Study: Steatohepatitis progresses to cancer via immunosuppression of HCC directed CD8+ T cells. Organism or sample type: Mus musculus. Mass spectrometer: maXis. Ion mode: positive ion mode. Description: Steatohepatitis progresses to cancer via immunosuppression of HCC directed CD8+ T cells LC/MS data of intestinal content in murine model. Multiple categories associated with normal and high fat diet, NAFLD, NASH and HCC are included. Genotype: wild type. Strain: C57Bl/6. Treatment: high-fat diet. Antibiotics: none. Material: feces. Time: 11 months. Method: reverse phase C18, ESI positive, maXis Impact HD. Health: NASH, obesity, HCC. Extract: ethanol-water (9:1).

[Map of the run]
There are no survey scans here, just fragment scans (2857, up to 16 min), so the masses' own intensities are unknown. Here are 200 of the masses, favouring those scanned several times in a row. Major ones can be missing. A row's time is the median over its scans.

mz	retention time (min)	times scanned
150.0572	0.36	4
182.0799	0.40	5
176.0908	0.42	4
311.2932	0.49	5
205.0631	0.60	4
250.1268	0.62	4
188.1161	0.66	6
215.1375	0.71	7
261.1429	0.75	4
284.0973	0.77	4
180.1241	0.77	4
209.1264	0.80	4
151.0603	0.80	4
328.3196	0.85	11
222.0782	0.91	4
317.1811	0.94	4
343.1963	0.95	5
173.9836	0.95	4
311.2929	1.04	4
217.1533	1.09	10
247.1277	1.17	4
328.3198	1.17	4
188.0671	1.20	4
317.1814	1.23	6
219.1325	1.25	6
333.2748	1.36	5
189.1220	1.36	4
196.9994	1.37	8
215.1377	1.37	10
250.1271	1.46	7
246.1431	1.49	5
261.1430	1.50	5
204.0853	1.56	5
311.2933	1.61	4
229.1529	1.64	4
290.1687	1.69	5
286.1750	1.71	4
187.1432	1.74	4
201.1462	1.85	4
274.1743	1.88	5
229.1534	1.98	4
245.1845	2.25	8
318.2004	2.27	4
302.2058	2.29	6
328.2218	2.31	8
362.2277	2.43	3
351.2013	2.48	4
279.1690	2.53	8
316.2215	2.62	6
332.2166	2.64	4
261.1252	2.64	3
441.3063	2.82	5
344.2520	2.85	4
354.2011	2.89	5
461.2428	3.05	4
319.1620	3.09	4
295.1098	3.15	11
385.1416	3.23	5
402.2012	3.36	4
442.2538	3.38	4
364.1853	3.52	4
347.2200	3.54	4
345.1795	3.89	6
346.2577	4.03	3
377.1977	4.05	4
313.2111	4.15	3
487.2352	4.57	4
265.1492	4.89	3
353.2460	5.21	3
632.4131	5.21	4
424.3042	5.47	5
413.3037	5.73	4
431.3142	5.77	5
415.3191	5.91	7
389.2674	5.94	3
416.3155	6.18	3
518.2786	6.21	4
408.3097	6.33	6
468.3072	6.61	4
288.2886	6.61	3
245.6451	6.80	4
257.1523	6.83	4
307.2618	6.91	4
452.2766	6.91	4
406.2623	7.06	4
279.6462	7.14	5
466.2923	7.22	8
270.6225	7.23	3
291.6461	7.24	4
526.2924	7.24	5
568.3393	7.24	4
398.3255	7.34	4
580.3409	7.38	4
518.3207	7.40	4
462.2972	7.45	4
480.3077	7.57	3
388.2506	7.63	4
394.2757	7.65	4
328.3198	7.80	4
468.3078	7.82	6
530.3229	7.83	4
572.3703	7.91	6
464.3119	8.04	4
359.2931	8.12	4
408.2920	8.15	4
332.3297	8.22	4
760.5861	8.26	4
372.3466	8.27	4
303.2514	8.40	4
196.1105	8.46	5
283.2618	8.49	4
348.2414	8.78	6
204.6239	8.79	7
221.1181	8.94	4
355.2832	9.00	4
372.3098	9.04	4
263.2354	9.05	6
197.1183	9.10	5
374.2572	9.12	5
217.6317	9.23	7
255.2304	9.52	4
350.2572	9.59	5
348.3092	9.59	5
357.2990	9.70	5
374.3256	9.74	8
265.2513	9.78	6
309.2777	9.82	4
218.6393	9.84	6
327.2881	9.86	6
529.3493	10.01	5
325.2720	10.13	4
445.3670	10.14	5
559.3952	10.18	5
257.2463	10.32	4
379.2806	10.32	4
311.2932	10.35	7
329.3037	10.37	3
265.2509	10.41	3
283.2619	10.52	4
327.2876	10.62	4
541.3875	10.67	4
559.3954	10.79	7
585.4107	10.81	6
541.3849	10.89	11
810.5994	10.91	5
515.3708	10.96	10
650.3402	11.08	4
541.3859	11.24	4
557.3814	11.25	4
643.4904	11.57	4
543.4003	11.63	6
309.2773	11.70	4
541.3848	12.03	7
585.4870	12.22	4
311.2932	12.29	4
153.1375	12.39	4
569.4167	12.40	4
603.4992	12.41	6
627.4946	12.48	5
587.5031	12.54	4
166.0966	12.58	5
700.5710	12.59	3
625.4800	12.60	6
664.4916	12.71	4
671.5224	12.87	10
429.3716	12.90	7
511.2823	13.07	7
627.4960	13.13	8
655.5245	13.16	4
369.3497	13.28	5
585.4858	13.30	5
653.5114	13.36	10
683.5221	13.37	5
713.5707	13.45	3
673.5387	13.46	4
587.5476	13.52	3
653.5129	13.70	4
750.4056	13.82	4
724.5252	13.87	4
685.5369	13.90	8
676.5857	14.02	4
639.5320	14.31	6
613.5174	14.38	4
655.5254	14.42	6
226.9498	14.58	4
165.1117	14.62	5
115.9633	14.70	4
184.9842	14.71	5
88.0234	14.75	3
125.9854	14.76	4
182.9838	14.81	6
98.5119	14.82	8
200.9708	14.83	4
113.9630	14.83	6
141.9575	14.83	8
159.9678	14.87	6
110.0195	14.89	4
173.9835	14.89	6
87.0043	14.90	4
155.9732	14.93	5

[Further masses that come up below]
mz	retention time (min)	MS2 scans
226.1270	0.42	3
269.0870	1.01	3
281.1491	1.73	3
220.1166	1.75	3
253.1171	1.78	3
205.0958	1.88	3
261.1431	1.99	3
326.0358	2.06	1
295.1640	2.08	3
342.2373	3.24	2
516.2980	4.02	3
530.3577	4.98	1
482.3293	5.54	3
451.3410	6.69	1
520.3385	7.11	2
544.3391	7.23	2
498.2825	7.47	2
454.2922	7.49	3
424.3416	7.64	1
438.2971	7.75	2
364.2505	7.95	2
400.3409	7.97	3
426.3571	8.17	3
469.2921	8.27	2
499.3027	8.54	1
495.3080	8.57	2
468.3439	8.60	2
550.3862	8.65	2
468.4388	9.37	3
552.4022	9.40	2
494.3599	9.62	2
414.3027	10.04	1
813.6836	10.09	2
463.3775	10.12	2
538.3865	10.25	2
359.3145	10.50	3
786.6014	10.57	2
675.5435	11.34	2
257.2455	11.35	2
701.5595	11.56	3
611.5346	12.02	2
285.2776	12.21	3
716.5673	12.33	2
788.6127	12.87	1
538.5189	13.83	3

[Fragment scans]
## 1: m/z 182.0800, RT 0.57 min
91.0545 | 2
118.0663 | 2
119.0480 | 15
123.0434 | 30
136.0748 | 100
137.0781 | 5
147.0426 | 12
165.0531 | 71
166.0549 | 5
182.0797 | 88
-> Putatively Tyrosine (C9H11NO3, [M+H]+): c1cc(CC(N)C(=O)O)ccc1O Regioisomers cannot be ruled out by MS2.
Assigned peaks: 182.0797 C9H12NO3+ (precursor) | 165.0531 C9H9O3+ loss of NH3 | 147.0426 C9H7O2+ loss of H2O + NH3 | 136.0748 C8H10NO+ loss of CH2O2 | 123.0434 C7H7O2+ loss of C2H5NO | 119.0480 C8H7O+ loss of CH5NO2 | 91.0545 C7H7+ loss of C2H5NO3

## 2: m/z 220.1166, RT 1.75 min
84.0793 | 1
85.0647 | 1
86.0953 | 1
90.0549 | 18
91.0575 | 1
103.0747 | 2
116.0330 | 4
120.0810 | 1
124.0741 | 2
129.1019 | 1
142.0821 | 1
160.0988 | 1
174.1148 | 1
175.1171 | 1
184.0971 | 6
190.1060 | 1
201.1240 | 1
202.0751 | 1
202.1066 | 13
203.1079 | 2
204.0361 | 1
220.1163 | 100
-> [M+H]+ of C9H17NO5. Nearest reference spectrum pantothenic acid, CC(C)(CO)C(O)C(=O)NCCC(=O)O; the fit is partial, so an isomer is as likely.
Assigned peaks: 220.1163 C9H18NO5+ (precursor) | 202.1066 C9H16NO4+ loss of H2O | 184.0971 C9H14NO3+ loss of 2 H2O | 124.0741 C7H10NO+ | 116.0330 C4H6NO3+ | 103.0747 C5H11O2+ | 90.0549 C3H8NO2+ | 85.0647 C5H9O+

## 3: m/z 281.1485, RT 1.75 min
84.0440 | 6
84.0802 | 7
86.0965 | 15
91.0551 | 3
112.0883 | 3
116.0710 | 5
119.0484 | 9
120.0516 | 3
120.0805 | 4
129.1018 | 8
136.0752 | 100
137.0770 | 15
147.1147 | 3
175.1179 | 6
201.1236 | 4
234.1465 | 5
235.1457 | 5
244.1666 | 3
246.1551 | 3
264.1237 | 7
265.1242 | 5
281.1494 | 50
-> Tentative: Tyrosyl-Valine (C14H20N2O4, [M+H]+), CC(C)C(NC(=O)C(N)Cc1ccc(O)cc1)C(=O)O, or a close isomer.
Assigned peaks: 281.1494 C14H21N2O4+ (precursor) | 264.1237 C14H18NO4+ loss of NH3 | 235.1457 C13H19N2O2+ loss of CH2O2 | 201.1236 C9H17N2O3+ loss of C5H4O | 147.1147 C11H15+ | 136.0752 C8H10NO+ | 129.1018 C6H13N2O+ | 120.0805 C8H10N+ | 119.0484 C8H7O+ | 116.0710 C5H10NO2+ | 91.0551 C7H7+ | 86.0965 C5H12N+ | 84.0802 C5H10N+ | 84.0440 C4H6NO+

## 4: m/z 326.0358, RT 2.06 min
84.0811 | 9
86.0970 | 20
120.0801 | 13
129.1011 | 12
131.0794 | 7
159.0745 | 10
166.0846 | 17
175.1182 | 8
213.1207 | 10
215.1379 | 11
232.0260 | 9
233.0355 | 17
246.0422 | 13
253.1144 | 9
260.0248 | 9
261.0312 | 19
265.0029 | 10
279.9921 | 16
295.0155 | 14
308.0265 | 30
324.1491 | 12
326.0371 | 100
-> [M+H]+ of C11H11N5O3S2, probably Urothion, CSc1c(C(O)CO)sc2nc3nc(N)[nH]c(=O)c3nc12.

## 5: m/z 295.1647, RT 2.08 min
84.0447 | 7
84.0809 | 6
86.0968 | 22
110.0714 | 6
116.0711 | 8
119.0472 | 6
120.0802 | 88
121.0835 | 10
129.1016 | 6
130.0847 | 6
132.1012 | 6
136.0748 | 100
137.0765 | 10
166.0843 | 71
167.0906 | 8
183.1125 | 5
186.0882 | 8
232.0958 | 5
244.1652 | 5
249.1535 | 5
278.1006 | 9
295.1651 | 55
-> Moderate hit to H-Tyr-Leu-OH, CC(C)CC(NC(=O)C(N)Cc1ccc(O)cc1)C(=O)O; C15H22N2O4 as [M+H]+. The formula is firmer than the structure.
Assigned peaks: 295.1651 C15H23N2O4+ (precursor) | 166.0843 C9H12NO2+ | 136.0748 C8H10NO+ | 132.1012 C6H14NO2+ | 130.0847 C6H12NO2+ | 129.1016 C6H13N2O+ | 120.0802 C8H10N+ | 119.0472 C8H7O+ | 86.0968 C5H12N+ | 84.0809 C5H10N+ | 84.0447 C4H6NO+

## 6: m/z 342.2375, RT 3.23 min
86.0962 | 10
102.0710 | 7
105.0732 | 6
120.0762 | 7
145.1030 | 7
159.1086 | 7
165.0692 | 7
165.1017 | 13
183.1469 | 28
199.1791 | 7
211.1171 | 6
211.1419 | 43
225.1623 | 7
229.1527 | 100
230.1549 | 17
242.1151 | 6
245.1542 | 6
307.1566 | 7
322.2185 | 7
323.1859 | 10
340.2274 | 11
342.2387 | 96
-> Likely diprotin A, CCC(C)C(N)C(=O)N1CCCC1C(=O)NC(C(=O)O)C(C)CC or a close isomer (C17H31N3O4, [M+H]+).
Assigned peaks: 342.2387 C17H32N3O4+ (precursor) | 245.1542 C16H21O2+ | 242.1151 C10H16N3O4+ | 229.1527 C11H21N2O3+ | 211.1419 C11H19N2O2+ | 199.1791 C11H23N2O+ | 183.1469 C10H19N2O+ | 165.1017 C9H13N2O+ | 165.0692 C13H9+ | 120.0762 C3H10N3O2+ | 86.0962 C5H12N+
Chance of each structure for C17H31N3O4 [M+H]+: diprotin A, CCC(C)C(N)C(=O)N1CCCC1C(=O)NC(C(=O)O)C(C)CC, p=0.43 | Leu-Pro-Ile, CCC(C)C(NC(=O)C1CCCN1C(=O)C(N)CC(C)C)C(=O)O, p=0.08 | CCC(C)C(NC(=O)C1CCCN1C(=O)C(N)C(C)(C)C)C(=O)O, p=0.05 | Ile-Pro-Leu, CCC(C)C(N)C(=O)N1CCCC1C(=O)NC(CC(C)C)C(=O)O, p=0.05 | none of these, p=0.39

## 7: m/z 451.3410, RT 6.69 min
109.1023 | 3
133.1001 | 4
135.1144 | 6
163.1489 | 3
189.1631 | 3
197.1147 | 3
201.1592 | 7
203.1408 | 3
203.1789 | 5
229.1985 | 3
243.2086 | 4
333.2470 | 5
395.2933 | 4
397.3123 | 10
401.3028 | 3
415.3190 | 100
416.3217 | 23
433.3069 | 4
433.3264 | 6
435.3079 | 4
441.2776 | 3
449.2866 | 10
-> Tentatively 3alpha,7alpha,24-trihydroxy-5beta-cholestan-26-oic acid, CC(CCC(O)C(C)C(=O)O)C1CCC2C3C(O)CC4CC(O)CCC4(C)C3CCC12C or a related isomer (C27H46O5, [M+H]+).
Assigned peaks: 433.3264 C27H45O4+ loss of H2O | 415.3190 C27H43O3+ loss of 2 H2O | 397.3123 C27H41O2+ loss of 3 H2O | 243.2086 C18H27+ | 203.1789 C15H23+

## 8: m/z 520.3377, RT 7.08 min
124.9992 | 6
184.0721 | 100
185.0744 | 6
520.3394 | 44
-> Probably LPC 18:2, C26H50NO7P, as [M+H]+.
Assigned peaks: 520.3394 C26H51NO7P+ (precursor) | 184.0721 C5H15NO4P+ | 124.9992 C2H6O4P+

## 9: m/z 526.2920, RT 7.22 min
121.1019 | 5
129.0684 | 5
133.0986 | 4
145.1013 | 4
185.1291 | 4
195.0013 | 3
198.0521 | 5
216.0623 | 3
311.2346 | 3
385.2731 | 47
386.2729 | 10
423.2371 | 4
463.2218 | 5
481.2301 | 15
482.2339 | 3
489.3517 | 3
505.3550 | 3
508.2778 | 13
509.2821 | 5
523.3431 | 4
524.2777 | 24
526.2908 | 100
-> Fragments are those of a lysophosphatidylethanolamine. Mass fits LPE 22:6, C27H44NO7P, as [M+H]+. The chain is known only by its carbons and double bonds.
Assigned peaks: 526.2908 C27H45NO7P+ (precursor) | 508.2778 C27H43NO6P+ loss of H2O | 481.2301 C25H38O7P+ loss of C2H7N | 463.2218 C25H36O6P+ | 385.2731 C25H37O3+ | 145.1013 C11H13+ | 129.0684 C10H9+ | 121.1019 C9H13+

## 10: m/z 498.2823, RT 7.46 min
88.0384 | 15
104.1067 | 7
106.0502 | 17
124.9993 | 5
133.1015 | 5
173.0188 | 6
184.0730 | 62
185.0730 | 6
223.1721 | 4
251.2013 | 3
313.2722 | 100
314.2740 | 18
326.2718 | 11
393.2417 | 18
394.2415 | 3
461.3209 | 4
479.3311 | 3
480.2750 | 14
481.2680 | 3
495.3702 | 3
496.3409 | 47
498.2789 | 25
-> A weak lead: LPS 16:0, C22H44NO9P, [M+H]+.
Assigned peaks: 498.2789 C22H45NO9P+ (precursor) | 480.2750 C22H43NO8P+ loss of H2O | 393.2417 C19H38O6P+ | 313.2722 C19H37O3+ | 173.0188 C3H10O6P+ | 133.1015 C10H13+ | 124.9993 C2H6O4P+ | 106.0502 C3H8NO3+ | 104.1067 C5H14NO+ | 88.0384 C3H6NO2+

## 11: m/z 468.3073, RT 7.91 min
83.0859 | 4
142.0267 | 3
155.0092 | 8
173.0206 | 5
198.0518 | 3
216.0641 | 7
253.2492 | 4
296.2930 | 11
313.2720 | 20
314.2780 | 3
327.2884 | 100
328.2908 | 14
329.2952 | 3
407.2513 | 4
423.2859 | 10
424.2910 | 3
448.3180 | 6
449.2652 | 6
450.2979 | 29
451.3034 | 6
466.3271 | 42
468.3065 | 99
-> [M+H]+ of LPE 17:0, C22H46NO7P (rule-based lipid annotation).
Assigned peaks: 468.3065 C22H47NO7P+ (precursor) | 450.2979 C22H45NO6P+ loss of H2O | 423.2859 C21H44O6P+ loss of CH3NO | 407.2513 C20H40O6P+ loss of C2H7NO | 327.2884 C20H39O3+ | 313.2720 C19H37O3+ | 296.2930 C19H38NO+ | 173.0206 C3H10O6P+ | 155.0092 C3H8O5P+ | 83.0859 C6H11+

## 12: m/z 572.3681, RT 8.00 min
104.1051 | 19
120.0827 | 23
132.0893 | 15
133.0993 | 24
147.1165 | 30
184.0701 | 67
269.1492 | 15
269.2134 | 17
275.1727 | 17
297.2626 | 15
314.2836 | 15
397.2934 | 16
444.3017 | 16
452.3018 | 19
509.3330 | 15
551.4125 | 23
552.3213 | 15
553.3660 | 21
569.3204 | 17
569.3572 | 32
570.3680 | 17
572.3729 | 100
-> [M+H]+ of LPC 22:4, C30H54NO7P (rule-based lipid annotation). Double-bond position and branching are not determined.
Assigned peaks: 572.3729 C30H55NO7P+ (precursor) | 314.2836 C22H36N+ | 269.1492 C11H26O5P+ | 147.1165 C11H15+ | 133.0993 C10H13+ | 104.1051 C5H14NO+

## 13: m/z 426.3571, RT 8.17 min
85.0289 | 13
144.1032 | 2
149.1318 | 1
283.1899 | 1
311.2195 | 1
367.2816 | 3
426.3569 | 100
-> C25H47NO4, seen as [M+H]+: CAR 18:1.
Assigned peaks: 426.3569 C25H48NO4+ (precursor) | 367.2816 C22H39O4+ loss of C3H9N | 311.2195 C18H31O4+ | 283.1899 C16H27O4+ | 85.0289 C4H5O2+

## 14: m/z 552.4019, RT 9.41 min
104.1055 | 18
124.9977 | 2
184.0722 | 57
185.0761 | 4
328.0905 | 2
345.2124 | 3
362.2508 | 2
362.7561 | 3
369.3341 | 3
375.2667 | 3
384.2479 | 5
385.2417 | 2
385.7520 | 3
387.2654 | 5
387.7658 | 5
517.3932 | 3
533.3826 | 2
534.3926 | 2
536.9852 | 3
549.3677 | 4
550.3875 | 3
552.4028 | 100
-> Fragments are those of a lysophosphatidylcholine. Mass fits LPC 20:0, C28H58NO7P, as [M+H]+. The spectrum gives chain length, not branching or attachment site.
Assigned peaks: 552.4028 C28H59NO7P+ (precursor) | 384.2479 C17H39NO6P+ | 375.2667 C20H40O4P+ | 369.3341 C23H45O3+ | 184.0722 C5H15NO4P+ | 104.1055 C5H14NO+

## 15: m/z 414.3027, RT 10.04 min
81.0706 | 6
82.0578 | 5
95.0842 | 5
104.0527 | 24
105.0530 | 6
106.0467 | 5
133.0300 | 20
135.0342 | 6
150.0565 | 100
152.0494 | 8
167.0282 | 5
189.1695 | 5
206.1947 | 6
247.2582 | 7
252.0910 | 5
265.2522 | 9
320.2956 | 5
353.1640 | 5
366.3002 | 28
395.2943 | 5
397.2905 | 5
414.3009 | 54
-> A weak lead: FA 18:1 amide of methionine, C23H43NO3S, [M+H]+.
Assigned peaks: 414.3009 C23H44NO3S+ (precursor) | 366.3002 C22H40NO3+ loss of CH4S | 320.2956 C21H38NO+ loss of C2H6O2S | 265.2522 C18H33O+ | 150.0565 C5H12NO2S+ | 133.0300 C5H9O2S+ | 105.0530 C4H9O3+ | 104.0527 C4H10NS+ | 95.0842 C7H11+ | 81.0706 C6H9+

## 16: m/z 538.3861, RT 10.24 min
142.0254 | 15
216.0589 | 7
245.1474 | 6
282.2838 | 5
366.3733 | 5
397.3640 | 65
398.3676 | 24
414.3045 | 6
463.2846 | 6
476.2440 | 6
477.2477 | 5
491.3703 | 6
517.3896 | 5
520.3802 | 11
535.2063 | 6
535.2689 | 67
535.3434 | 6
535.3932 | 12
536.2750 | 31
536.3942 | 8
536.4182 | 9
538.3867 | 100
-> Level 3: LPE 22:0 | C27H56NO7P | [M+H]+. Branching and the place of the chain on the backbone are not determined.
Assigned peaks: 538.3867 C27H57NO7P+ (precursor) | 397.3640 C25H49O3+ | 366.3733 C24H48NO+ | 142.0254 C2H9NO4P+

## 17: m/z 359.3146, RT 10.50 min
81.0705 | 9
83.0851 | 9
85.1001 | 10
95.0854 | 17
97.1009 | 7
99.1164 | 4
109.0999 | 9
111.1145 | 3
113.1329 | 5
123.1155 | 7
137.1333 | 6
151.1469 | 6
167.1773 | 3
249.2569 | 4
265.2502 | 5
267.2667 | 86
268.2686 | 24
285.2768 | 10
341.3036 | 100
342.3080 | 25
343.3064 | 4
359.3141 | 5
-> Probably MG 18:0, C21H42O4, as [M+H]+.
Assigned peaks: 359.3141 C21H43O4+ (precursor) | 341.3036 C21H41O3+ loss of H2O | 285.2768 C18H37O2+ loss of C3H6O2 | 267.2667 C18H35O+ loss of C3H8O3 | 265.2502 C18H33O+ | 151.1469 C11H19+ | 137.1333 C10H17+ | 123.1155 C9H15+ | 113.1329 C8H17+ | 109.0999 C8H13+ | 97.1009 C7H13+ | 95.0854 C7H11+ | 85.1001 C6H13+ | 83.0851 C6H11+ | 81.0705 C6H9+

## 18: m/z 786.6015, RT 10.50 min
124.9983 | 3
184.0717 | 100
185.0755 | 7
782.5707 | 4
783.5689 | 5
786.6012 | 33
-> Fragments are those of a phosphatidylcholine. Mass fits PC 36:2, C44H84NO8P, as [M+H]+. Only the total of carbons and double bonds is known.
Assigned peaks: 786.6012 C44H85NO8P+ (precursor) | 184.0717 C5H15NO4P+

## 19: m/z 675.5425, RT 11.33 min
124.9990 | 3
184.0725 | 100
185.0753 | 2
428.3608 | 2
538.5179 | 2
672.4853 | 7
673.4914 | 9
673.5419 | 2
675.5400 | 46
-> [M+H]+ of SM 32:1;O2, C37H75N2O6P (rule-based lipid annotation).
Assigned peaks: 675.5400 C37H76N2O6P+ (precursor) | 184.0725 C5H15NO4P+

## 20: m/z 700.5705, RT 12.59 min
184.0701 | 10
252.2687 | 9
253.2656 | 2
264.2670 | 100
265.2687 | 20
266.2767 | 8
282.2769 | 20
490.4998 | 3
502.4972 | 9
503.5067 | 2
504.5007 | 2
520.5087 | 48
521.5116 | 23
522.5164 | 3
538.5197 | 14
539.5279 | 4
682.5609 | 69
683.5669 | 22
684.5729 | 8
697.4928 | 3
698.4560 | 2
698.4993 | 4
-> hexosylceramide; HexCer 18:1;O2/16:0; C40H77NO8; [M+H]+. Double-bond positions are not determined.
Assigned peaks: 682.5609 C40H76NO7+ loss of H2O | 538.5197 C34H68NO3+ | 520.5087 C34H66NO2+ | 502.4972 C34H64NO+ | 282.2769 C18H36NO+ | 264.2670 C18H34N+ | 252.2687 C17H34N+

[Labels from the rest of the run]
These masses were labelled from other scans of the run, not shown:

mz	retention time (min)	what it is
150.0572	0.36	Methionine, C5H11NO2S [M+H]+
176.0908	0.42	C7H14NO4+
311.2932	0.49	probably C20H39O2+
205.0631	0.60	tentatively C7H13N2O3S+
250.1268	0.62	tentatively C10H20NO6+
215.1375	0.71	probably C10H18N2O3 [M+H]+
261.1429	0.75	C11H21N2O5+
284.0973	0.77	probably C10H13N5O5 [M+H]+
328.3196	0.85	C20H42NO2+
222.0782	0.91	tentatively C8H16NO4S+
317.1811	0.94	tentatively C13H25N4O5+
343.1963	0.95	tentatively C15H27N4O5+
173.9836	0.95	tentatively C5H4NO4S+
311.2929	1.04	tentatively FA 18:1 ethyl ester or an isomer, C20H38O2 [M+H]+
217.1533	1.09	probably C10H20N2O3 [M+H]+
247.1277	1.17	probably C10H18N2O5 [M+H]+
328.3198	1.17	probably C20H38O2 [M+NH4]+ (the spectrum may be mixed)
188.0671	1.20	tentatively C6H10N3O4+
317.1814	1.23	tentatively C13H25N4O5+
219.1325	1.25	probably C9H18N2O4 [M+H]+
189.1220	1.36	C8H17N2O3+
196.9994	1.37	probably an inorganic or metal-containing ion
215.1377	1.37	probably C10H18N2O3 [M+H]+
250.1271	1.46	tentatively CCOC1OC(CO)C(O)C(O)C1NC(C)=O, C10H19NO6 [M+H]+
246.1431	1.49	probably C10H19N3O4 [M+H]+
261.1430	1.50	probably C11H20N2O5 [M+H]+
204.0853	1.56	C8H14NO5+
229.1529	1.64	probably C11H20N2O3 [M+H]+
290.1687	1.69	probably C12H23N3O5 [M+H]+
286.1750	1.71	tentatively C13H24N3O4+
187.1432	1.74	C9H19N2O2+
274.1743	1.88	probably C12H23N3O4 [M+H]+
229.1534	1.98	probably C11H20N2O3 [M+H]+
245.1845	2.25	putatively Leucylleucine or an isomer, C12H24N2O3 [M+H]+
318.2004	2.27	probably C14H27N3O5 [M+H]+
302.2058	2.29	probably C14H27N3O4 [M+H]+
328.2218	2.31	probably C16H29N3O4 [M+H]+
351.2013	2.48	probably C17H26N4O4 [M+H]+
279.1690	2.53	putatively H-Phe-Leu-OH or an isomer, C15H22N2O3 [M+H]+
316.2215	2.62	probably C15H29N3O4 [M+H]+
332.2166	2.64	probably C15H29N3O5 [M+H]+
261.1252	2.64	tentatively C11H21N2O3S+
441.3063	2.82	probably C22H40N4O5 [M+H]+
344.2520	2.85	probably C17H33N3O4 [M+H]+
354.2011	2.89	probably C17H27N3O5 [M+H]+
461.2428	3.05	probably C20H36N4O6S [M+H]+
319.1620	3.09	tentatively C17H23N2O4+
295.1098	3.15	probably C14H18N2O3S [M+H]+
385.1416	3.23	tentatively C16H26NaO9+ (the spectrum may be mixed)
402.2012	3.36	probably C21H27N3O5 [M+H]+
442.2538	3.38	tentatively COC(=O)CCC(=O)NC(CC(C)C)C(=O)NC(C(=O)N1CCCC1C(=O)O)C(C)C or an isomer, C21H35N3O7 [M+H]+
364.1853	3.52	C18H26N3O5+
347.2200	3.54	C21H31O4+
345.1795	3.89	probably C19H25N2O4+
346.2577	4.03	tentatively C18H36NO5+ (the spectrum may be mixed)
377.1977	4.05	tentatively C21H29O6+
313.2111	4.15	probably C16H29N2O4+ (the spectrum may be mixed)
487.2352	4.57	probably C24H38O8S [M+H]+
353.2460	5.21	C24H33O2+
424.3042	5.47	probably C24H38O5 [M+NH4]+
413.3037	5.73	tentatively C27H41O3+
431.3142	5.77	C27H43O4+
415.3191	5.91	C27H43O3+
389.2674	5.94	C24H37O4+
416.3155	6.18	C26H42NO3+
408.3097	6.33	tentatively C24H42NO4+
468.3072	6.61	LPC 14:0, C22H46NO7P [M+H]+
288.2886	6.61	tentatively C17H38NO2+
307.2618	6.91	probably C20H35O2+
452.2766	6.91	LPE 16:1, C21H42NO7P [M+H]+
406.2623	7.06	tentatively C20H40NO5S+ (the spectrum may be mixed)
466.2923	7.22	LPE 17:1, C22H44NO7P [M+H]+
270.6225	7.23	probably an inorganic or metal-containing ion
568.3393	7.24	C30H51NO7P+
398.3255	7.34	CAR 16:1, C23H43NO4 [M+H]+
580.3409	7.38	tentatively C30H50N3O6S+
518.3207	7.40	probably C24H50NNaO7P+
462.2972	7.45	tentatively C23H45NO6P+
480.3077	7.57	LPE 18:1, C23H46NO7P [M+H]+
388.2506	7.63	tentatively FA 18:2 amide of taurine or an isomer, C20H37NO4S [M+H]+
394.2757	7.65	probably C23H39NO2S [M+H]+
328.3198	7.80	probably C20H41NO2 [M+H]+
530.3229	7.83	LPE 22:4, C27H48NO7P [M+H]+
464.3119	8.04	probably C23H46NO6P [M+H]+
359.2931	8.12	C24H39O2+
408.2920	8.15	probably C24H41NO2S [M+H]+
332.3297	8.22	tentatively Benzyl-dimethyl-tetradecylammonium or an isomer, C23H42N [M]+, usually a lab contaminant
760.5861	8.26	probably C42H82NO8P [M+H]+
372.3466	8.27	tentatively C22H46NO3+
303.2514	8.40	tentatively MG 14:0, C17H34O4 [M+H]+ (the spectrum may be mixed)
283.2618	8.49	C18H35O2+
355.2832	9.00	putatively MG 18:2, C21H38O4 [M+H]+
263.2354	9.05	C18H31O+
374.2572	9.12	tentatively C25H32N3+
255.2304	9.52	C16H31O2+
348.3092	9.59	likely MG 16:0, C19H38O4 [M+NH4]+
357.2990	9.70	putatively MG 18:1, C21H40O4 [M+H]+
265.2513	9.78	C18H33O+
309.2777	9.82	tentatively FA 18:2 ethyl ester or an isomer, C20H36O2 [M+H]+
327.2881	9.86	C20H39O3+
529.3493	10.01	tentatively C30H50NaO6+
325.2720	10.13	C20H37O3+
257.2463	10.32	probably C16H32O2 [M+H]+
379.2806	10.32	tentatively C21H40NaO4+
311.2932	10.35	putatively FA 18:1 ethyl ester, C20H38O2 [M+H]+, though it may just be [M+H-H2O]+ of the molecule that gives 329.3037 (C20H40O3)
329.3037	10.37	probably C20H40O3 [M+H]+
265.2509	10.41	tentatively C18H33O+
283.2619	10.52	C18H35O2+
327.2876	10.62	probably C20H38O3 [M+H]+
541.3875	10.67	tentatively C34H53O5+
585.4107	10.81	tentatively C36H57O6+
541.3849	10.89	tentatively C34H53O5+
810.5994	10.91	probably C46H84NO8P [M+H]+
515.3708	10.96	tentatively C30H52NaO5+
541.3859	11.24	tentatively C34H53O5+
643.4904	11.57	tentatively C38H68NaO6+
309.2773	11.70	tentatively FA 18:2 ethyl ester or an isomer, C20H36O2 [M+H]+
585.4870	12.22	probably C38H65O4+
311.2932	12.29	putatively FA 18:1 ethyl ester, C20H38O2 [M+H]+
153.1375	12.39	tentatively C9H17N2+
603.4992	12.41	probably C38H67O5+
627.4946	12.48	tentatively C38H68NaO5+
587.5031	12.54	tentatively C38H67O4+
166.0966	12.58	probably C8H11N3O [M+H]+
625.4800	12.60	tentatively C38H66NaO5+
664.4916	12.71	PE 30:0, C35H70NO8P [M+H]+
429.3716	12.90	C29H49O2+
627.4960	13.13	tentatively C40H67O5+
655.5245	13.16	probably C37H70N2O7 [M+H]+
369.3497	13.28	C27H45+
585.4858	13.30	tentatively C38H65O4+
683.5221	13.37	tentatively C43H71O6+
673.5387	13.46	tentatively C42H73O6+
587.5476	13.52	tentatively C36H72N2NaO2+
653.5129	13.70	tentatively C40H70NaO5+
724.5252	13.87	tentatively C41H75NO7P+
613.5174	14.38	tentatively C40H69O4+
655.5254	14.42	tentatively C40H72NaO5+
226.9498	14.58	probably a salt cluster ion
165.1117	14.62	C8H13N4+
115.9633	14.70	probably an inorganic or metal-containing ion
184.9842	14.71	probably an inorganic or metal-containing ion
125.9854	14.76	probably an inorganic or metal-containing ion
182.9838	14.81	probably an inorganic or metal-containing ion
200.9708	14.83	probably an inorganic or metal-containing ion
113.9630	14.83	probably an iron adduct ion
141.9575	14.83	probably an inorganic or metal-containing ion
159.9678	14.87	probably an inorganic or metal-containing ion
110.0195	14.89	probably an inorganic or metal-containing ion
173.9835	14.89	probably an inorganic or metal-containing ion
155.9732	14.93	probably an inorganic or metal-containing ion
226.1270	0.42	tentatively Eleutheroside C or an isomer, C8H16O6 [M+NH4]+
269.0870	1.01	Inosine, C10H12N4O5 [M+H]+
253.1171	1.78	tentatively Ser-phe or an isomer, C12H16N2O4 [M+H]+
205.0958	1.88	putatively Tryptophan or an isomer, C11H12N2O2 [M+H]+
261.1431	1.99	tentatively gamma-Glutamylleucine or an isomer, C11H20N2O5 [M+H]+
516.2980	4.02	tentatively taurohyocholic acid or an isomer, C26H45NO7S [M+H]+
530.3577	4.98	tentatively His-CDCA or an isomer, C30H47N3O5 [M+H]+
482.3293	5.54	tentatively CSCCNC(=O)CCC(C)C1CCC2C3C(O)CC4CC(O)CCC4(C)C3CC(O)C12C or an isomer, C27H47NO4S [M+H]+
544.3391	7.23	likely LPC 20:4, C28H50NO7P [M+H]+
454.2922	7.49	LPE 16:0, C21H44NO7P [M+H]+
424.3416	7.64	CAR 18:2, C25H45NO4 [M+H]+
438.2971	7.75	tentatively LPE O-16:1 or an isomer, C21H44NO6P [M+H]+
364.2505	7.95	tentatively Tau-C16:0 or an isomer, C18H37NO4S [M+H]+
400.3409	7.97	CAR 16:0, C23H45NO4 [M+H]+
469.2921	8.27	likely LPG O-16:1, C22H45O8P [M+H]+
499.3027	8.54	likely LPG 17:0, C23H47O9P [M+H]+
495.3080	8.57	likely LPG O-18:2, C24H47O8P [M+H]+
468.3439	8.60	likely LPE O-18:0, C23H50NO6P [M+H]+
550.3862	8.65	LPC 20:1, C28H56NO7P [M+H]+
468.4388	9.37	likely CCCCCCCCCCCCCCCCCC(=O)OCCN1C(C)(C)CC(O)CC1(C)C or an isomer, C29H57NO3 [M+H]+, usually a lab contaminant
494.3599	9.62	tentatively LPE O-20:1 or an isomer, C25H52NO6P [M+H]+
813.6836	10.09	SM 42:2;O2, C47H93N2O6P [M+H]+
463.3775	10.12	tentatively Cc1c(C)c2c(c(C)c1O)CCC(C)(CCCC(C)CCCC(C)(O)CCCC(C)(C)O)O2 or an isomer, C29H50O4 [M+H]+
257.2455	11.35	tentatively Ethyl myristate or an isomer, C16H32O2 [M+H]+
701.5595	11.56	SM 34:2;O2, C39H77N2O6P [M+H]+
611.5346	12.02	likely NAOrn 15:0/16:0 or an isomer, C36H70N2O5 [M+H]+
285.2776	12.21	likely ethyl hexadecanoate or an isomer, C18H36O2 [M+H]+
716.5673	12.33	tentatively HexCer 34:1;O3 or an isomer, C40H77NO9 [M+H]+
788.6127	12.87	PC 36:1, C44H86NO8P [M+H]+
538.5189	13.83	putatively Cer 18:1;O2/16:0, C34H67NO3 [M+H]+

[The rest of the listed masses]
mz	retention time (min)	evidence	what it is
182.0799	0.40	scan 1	putatively Tyrosine, C9H11NO3 [M+H]+
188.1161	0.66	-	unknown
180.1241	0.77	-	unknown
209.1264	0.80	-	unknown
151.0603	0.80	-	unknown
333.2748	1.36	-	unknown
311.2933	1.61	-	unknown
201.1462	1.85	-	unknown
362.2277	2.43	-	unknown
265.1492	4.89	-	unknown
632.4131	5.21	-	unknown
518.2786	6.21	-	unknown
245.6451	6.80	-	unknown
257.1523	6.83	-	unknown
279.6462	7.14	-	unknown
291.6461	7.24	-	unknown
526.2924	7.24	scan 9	LPE 22:6, C27H44NO7P [M+H]+
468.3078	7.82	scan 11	LPE 17:0, C22H46NO7P [M+H]+
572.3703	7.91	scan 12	LPC 22:4, C30H54NO7P [M+H]+
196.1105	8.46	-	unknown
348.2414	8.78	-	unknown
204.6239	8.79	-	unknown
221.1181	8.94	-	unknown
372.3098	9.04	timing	probably [M+NH4]+ of the molecule that gives 355.2832 (putatively MG 18:2)
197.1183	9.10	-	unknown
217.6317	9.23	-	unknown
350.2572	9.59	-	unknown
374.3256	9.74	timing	probably [M+NH4]+ of the molecule that gives 357.2990 (putatively MG 18:1)
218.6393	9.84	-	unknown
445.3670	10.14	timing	probably [M+H-H2O]+ of the molecule that gives 463.3775 (C29H50O4)
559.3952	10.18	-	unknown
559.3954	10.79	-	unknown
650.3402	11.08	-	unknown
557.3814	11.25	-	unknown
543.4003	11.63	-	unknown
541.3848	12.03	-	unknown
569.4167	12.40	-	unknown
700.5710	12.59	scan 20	HexCer 18:1;O2/16:0, C40H77NO8 [M+H]+
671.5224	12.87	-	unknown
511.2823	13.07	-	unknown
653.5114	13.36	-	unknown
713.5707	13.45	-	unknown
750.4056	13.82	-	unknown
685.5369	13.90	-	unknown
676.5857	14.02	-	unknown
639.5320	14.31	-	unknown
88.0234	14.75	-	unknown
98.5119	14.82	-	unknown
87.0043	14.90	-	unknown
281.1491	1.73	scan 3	tentatively Tyrosyl-Valine or an isomer, C14H20N2O4 [M+H]+
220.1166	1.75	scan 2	tentatively pantothenic acid or an isomer, C9H17NO5 [M+H]+
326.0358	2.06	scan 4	likely Urothion, C11H11N5O3S2 [M+H]+
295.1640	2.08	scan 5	tentatively H-Tyr-Leu-OH or an isomer, C15H22N2O4 [M+H]+
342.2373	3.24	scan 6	likely diprotin A or an isomer, C17H31N3O4 [M+H]+
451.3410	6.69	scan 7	tentatively 3alpha,7alpha,24-trihydroxy-5beta-cholestan-26-oic acid or an isomer, C27H46O5 [M+H]+
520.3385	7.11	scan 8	likely LPC 18:2, C26H50NO7P [M+H]+
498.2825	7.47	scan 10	tentatively LPS 16:0, C22H44NO9P [M+H]+
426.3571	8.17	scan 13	putatively CAR 18:1, C25H47NO4 [M+H]+
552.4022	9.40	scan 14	LPC 20:0, C28H58NO7P [M+H]+
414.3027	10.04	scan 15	tentatively FA 18:1 amide of methionine, C23H43NO3S [M+H]+
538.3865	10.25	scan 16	LPE 22:0, C27H56NO7P [M+H]+
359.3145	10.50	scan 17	likely MG 18:0, C21H42O4 [M+H]+
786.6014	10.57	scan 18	PC 36:2, C44H84NO8P [M+H]+
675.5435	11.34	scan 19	SM 32:1;O2, C37H75N2O6P [M+H]+

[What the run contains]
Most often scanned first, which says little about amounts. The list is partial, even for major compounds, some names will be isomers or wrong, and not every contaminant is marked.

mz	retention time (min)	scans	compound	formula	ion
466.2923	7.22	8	LPE 17:1	C22H44NO7P	[M+H]+
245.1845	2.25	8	putatively Leucylleucine or an isomer	C12H24N2O3	[M+H]+
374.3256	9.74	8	putatively MG 18:1	C21H40O4	probably [M+NH4]+
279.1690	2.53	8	putatively H-Phe-Leu-OH or an isomer	C15H22N2O3	[M+H]+
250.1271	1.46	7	tentatively CCOC1OC(CO)C(O)C(O)C1NC(C)=O	C10H19NO6	[M+H]+
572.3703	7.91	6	LPC 22:4	C30H54NO7P	[M+H]+
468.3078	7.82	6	LPE 17:0	C22H46NO7P	[M+H]+
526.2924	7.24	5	LPE 22:6	C27H44NO7P	[M+H]+
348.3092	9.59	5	likely MG 16:0	C19H38O4	[M+NH4]+
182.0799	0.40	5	putatively Tyrosine	C9H11NO3	[M+H]+
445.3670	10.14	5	tentatively Cc1c(C)c2c(c(C)c1O)CCC(C)(CCCC(C)CCCC(C)(O)CCCC(C)(C)O)O2 or an isomer	C29H50O4	probably [M+H-H2O]+
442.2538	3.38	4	tentatively COC(=O)CCC(=O)NC(CC(C)C)C(=O)NC(C(=O)N1CCCC1C(=O)O)C(C)C or an isomer	C21H35N3O7	[M+H]+
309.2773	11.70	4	tentatively FA 18:2 ethyl ester or an isomer	C20H36O2	[M+H]+
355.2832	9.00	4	putatively MG 18:2	C21H38O4	[M+H]+
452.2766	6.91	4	LPE 16:1	C21H42NO7P	[M+H]+
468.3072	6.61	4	LPC 14:0	C22H46NO7P	[M+H]+
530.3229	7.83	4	LPE 22:4	C27H48NO7P	[M+H]+
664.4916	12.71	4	PE 30:0	C35H70NO8P	[M+H]+
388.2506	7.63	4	tentatively FA 18:2 amide of taurine or an isomer	C20H37NO4S	[M+H]+
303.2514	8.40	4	tentatively MG 14:0 (the spectrum may be mixed)	C17H34O4	[M+H]+
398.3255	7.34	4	CAR 16:1	C23H43NO4	[M+H]+
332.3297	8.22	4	tentatively Benzyl-dimethyl-tetradecylammonium or an isomer, usually a lab contaminant	C23H42N	[M]+
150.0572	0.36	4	Methionine	C5H11NO2S	[M+H]+
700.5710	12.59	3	HexCer 18:1;O2/16:0	C40H77NO8	[M+H]+
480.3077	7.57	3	LPE 18:1	C23H46NO7P	[M+H]+
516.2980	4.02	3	tentatively taurohyocholic acid or an isomer	C26H45NO7S	[M+H]+
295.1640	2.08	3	tentatively H-Tyr-Leu-OH or an isomer	C15H22N2O4	[M+H]+
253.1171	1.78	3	tentatively Ser-phe or an isomer	C12H16N2O4	[M+H]+
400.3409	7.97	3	CAR 16:0	C23H45NO4	[M+H]+
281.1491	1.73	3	tentatively Tyrosyl-Valine or an isomer	C14H20N2O4	[M+H]+
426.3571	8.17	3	putatively CAR 18:1	C25H47NO4	[M+H]+
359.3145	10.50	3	likely MG 18:0	C21H42O4	[M+H]+
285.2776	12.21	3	likely ethyl hexadecanoate or an isomer	C18H36O2	[M+H]+
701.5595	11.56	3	SM 34:2;O2	C39H77N2O6P	[M+H]+
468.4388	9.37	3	likely CCCCCCCCCCCCCCCCCC(=O)OCCN1C(C)(C)CC(O)CC1(C)C or an isomer, usually a lab contaminant	C29H57NO3	[M+H]+
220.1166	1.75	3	tentatively pantothenic acid or an isomer	C9H17NO5	[M+H]+
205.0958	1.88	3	putatively Tryptophan or an isomer	C11H12N2O2	[M+H]+
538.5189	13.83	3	putatively Cer 18:1;O2/16:0	C34H67NO3	[M+H]+
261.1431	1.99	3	tentatively gamma-Glutamylleucine or an isomer	C11H20N2O5	[M+H]+
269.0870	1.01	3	Inosine	C10H12N4O5	[M+H]+
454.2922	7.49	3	LPE 16:0	C21H44NO7P	[M+H]+
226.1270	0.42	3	tentatively Eleutheroside C or an isomer	C8H16O6	[M+NH4]+
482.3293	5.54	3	tentatively CSCCNC(=O)CCC(C)C1CCC2C3C(O)CC4CC(O)CCC4(C)C3CC(O)C12C or an isomer	C27H47NO4S	[M+H]+
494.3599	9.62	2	tentatively LPE O-20:1 or an isomer	C25H52NO6P	[M+H]+
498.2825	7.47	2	tentatively LPS 16:0	C22H44NO9P	[M+H]+
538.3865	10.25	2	LPE 22:0	C27H56NO7P	[M+H]+
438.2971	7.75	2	tentatively LPE O-16:1 or an isomer	C21H44NO6P	[M+H]+
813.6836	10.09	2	SM 42:2;O2	C47H93N2O6P	[M+H]+
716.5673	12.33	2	tentatively HexCer 34:1;O3 or an isomer	C40H77NO9	[M+H]+
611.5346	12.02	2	likely NAOrn 15:0/16:0 or an isomer	C36H70N2O5	[M+H]+
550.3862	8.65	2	LPC 20:1	C28H56NO7P	[M+H]+
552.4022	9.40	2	LPC 20:0	C28H58NO7P	[M+H]+
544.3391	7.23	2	likely LPC 20:4	C28H50NO7P	[M+H]+
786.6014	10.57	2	PC 36:2	C44H84NO8P	[M+H]+
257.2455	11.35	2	tentatively Ethyl myristate or an isomer	C16H32O2	[M+H]+
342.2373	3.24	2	likely diprotin A or an isomer	C17H31N3O4	[M+H]+
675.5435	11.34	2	SM 32:1;O2	C37H75N2O6P	[M+H]+
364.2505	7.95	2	tentatively Tau-C16:0 or an isomer	C18H37NO4S	[M+H]+
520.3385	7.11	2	likely LPC 18:2	C26H50NO7P	[M+H]+
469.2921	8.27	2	likely LPG O-16:1	C22H45O8P	[M+H]+
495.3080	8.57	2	likely LPG O-18:2	C24H47O8P	[M+H]+
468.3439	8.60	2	likely LPE O-18:0	C23H50NO6P	[M+H]+
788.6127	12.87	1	PC 36:1	C44H86NO8P	[M+H]+
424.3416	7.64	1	CAR 18:2	C25H45NO4	[M+H]+
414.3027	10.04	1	tentatively FA 18:1 amide of methionine	C23H43NO3S	[M+H]+
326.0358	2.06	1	likely Urothion	C11H11N5O3S2	[M+H]+
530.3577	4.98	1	tentatively His-CDCA or an isomer	C30H47N3O5	[M+H]+
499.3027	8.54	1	likely LPG 17:0	C23H47O9P	[M+H]+
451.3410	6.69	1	tentatively 3alpha,7alpha,24-trihydroxy-5beta-cholestan-26-oic acid or an isomer	C27H46O5	[M+H]+